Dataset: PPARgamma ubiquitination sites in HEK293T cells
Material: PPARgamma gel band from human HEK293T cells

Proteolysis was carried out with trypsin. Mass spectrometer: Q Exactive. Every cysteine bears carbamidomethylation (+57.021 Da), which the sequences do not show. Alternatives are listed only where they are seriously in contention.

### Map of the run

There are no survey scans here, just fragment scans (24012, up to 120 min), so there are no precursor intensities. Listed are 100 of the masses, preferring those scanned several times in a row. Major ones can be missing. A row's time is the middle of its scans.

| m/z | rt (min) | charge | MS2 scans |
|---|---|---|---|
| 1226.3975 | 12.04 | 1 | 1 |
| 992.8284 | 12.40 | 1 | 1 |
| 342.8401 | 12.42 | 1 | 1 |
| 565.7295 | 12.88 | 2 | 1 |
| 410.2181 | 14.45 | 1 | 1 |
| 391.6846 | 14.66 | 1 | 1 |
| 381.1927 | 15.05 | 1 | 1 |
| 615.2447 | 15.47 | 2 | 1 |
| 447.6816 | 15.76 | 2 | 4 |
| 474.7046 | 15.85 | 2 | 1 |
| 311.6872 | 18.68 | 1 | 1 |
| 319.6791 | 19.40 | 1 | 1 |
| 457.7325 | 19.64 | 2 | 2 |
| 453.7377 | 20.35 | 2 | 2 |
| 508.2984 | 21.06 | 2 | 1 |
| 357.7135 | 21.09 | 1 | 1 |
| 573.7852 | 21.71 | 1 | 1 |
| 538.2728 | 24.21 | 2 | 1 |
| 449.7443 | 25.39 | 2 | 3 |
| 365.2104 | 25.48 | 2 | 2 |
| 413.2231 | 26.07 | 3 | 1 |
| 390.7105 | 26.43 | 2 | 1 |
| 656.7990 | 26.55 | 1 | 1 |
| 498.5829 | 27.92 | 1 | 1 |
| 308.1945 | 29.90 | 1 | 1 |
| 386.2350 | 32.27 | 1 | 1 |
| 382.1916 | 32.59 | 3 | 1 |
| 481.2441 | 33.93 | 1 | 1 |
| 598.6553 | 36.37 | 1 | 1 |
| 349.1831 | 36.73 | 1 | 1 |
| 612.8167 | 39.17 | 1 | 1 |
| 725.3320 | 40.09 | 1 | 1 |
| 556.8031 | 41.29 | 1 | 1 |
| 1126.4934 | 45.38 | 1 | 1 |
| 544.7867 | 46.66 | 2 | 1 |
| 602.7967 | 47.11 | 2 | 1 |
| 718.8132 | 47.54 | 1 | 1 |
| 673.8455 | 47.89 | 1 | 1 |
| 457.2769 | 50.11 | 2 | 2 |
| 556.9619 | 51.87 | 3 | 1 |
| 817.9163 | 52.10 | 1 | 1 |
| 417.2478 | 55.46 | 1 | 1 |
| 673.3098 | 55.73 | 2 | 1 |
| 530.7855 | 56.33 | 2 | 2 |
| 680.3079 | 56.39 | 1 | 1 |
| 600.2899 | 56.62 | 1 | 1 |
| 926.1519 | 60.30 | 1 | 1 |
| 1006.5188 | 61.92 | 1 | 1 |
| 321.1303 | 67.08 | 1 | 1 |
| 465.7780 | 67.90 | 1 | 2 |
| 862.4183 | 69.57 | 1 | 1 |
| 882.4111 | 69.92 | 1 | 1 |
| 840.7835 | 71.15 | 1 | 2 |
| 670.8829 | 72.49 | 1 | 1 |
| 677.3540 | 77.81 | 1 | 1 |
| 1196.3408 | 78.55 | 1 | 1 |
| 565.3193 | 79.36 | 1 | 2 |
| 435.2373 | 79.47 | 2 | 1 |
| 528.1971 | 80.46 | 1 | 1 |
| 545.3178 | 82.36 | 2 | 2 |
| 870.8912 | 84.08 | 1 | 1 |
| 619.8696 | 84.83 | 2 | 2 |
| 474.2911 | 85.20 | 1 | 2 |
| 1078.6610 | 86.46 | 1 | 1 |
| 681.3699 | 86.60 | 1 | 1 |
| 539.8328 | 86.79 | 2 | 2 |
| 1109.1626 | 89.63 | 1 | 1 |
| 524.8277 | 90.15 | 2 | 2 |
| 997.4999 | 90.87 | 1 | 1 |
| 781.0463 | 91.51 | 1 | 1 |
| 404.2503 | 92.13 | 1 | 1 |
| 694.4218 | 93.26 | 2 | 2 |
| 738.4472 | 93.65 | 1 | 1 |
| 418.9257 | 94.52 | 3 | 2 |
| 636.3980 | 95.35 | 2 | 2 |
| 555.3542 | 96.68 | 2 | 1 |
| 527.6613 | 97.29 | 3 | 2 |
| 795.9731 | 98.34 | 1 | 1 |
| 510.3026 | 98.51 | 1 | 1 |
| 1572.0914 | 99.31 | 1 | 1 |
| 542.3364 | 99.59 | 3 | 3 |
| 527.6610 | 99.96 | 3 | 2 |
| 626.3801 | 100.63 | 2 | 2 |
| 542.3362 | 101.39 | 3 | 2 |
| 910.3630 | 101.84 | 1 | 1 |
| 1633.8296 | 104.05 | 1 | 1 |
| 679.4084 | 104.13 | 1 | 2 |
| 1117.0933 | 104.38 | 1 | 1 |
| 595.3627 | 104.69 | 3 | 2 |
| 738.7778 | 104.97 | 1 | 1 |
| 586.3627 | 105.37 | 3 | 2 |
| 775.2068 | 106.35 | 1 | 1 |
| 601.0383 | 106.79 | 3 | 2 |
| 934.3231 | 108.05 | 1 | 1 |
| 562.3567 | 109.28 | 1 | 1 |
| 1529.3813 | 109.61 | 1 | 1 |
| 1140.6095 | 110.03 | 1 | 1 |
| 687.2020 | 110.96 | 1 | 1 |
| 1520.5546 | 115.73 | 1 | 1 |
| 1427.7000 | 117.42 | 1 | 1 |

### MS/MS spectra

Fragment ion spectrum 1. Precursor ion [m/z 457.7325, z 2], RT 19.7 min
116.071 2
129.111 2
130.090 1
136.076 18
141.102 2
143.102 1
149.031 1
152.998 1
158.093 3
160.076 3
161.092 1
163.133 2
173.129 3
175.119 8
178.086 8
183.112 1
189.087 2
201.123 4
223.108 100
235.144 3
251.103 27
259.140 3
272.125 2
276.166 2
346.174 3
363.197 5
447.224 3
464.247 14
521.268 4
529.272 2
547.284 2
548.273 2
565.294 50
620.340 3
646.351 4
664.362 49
Ranking:
1. SYVTTSTR (99%)
Labelled peaks:
immonium Y: 136.076
y1-17: 158.093
internal-TS-28: 161.092
internal-VT-28: 173.129
y1: 175.119
internal-VT-18: 183.112
internal-TS: 189.087
internal-VT: 201.123
a2: 223.108
b2: 251.103
y2-17: 259.140
y2: 276.166
y3-17: 346.174
y3: 363.197
y4-17: 447.224
y4: 464.247
y5-18: 547.284
y5-17: 548.273
y5: 565.294
y6-18: 646.351
y6: 664.362

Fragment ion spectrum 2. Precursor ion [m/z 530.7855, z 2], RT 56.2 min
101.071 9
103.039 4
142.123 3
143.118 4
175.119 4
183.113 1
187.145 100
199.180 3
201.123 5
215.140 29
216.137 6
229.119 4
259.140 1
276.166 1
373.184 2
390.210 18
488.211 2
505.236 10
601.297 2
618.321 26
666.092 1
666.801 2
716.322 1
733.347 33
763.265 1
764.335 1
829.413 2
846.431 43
Ranking:
1. TLLDIDNTR (99%)
Labelled peaks:
y1: 175.119
a2: 187.145
internal-LD-28: 201.123
b2: 215.140
internal-LD: 229.119
y2-17: 259.140
y2: 276.166
y3-17: 373.184
y3: 390.210
y4-17: 488.211
y4: 505.236
y5-17: 601.297
y5: 618.321
y6-17: 716.322
y6: 733.347
y7: 846.431

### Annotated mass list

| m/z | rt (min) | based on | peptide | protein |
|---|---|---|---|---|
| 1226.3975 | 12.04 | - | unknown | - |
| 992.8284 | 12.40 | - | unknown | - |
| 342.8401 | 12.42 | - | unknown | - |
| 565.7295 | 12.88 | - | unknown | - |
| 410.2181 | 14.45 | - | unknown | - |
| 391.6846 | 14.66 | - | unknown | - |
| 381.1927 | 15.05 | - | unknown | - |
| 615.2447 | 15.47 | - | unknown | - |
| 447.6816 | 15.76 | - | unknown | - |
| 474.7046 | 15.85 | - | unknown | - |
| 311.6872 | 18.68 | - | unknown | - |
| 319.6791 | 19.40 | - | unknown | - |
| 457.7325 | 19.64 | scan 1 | SYVTTSTR | VIM |
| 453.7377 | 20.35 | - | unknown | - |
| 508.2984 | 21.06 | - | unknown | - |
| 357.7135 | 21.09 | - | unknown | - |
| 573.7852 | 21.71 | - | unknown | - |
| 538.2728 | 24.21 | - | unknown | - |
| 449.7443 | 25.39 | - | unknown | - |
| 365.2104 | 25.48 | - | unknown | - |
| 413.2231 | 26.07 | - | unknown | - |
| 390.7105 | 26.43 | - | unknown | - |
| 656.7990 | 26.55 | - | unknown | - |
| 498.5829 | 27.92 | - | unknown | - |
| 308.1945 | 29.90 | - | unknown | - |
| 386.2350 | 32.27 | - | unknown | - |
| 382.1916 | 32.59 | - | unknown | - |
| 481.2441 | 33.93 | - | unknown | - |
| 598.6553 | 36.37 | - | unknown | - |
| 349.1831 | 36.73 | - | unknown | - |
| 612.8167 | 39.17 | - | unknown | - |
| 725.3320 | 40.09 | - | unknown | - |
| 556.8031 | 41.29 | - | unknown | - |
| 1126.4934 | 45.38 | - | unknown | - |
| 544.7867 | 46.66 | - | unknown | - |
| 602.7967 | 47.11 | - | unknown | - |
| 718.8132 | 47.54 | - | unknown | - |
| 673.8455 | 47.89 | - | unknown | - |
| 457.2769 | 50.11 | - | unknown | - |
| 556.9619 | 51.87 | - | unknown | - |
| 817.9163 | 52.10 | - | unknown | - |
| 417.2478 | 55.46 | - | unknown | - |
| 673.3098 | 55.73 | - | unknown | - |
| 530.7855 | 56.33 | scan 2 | TLLDIDNTR | KRT9 (or a close relative), a contaminant |
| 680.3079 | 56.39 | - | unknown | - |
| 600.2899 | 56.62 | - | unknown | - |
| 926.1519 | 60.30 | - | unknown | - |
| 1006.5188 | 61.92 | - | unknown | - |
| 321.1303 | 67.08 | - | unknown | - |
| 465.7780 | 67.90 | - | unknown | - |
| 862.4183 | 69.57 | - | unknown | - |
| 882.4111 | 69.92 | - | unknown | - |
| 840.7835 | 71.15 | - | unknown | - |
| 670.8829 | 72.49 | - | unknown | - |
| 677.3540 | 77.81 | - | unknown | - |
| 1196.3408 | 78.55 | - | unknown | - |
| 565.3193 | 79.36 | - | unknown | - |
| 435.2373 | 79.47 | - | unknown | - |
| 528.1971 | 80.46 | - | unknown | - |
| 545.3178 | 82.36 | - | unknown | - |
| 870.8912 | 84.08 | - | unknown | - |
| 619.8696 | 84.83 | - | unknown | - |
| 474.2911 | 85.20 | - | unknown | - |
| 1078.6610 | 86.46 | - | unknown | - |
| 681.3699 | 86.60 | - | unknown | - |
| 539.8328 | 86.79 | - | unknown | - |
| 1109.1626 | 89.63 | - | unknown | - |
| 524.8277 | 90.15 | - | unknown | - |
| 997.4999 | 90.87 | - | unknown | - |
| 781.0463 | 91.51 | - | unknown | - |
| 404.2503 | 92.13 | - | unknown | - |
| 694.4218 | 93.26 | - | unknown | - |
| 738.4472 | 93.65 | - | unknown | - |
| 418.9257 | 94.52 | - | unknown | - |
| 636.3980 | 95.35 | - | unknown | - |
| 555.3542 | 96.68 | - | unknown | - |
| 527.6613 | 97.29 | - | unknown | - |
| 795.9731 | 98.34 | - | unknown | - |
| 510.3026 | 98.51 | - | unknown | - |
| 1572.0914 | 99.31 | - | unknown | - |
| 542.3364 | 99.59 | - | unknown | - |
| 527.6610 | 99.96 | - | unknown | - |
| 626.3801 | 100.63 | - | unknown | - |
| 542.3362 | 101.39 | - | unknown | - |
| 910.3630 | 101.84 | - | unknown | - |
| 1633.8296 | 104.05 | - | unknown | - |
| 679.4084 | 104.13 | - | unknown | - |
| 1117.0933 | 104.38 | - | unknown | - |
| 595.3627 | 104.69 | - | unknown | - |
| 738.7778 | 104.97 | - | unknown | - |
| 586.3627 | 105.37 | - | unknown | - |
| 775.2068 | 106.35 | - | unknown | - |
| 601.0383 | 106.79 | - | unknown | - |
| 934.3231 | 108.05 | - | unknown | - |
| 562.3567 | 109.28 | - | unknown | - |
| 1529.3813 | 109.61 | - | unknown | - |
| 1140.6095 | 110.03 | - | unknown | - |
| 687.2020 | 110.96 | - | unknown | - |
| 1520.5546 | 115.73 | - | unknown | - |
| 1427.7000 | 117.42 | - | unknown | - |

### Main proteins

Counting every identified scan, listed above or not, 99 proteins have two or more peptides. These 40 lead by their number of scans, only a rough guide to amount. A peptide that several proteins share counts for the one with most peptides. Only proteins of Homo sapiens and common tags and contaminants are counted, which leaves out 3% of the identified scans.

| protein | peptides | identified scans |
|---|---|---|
| Peroxisome proliferator-activated receptor gamma (PPARG, P37231) | 17 | 29 |
| Trypsin (P00761, Sus scrofa), a common contaminant | 9 | 26 |
| Keratin, type II cytoskeletal 1 (KRT1, P04264), a common contaminant | 20 | 25 |
| Albumin (ALB, P02769, Bos taurus), a common contaminant | 18 | 25 |
| Vimentin (VIM, P08670) | 19 | 19 |
| Heat shock cognate 71 kDa protein (HSPA8, P11142) | 15 | 17 |
| Keratin, type I cytoskeletal 9 (KRT9, P35527), a common contaminant | 13 | 16 |
| Keratin, type I cytoskeletal 10 (KRT10, P13645), a common contaminant | 13 | 16 |
| Keratin, type II cytoskeletal 2 epidermal (KRT2, P35908), a common contaminant | 14 | 14 |
| Heat shock 70 kDa protein 1A (HSPA1A, P0DMV8) | 11 | 12 |
| Fructose-bisphosphate aldolase A (ALDOA, P04075) | 10 | 10 |
| Glyceraldehyde-3-phosphate dehydrogenase (GAPDH, P04406) | 9 | 10 |
| Actin, cytoplasmic 2 (ACTG1, P63261) (or a close relative) | 8 | 9 |
| Stress-70 protein, mitochondrial (HSPA9, P38646) | 8 | 9 |
| Protein disulfide-isomerase A4 (PDIA4, P13667) | 8 | 8 |
| Tubulin alpha-1A chain (TUBA1A, Q71U36) (or a close relative) | 8 | 8 |
| Endoplasmic reticulum chaperone BiP (HSPA5, P11021) | 8 | 8 |
| Heterogeneous nuclear ribonucleoprotein M (HNRNPM, P52272) | 7 | 8 |
| Filamin-A (FLNA, P21333) | 7 | 7 |
| Prelamin-A/C (LMNA, P02545) | 7 | 7 |
| Elongation factor 2 (EEF2, P13639) | 7 | 7 |
| Pyruvate kinase PKM (PKM, P14618) | 7 | 7 |
| Polyadenylate-binding protein 1 (PABPC1, P11940) (or a close relative) | 6 | 6 |
| Keratin, type II cytoskeletal 6A (KRT6A, P02538) (or a close relative), a common contaminant | 6 | 6 |
| Myosin-9 (MYH9, P35579) | 6 | 6 |
| Galectin-1 (LGALS1, P09382) | 6 | 6 |
| Tubulin beta chain (TUBB, P07437) | 4 | 6 |
| Heat shock protein 75 kDa, mitochondrial (TRAP1, Q12931) | 5 | 5 |
| Alpha-actinin-4 (ACTN4, O43707) | 5 | 5 |
| GMP synthase [glutamine-hydrolyzing] (GMPS, P49915) | 5 | 5 |
| Peroxiredoxin-1 (PRDX1, Q06830) | 5 | 5 |
| 14-3-3 protein zeta/delta (YWHAZ, P63104) | 5 | 5 |
| Alpha-enolase (ENO1, P06733) | 5 | 5 |
| Aldo-keto reductase family 1 member B1 (AKR1B1, P15121) | 4 | 5 |
| Heat shock protein HSP 90-beta (HSP90AB1, P08238) (or a close relative) | 4 | 5 |
| Phosphoglycerate kinase 1 (PGK1, P00558) | 4 | 4 |
| L-lactate dehydrogenase A chain (LDHA, P00338) | 4 | 4 |
| D-3-phosphoglycerate dehydrogenase (PHGDH, O43175) | 4 | 4 |
| Src substrate cortactin (CTTN, Q14247) | 4 | 4 |
| ATP-dependent RNA helicase DDX3X (DDX3X, O00571) | 4 | 4 |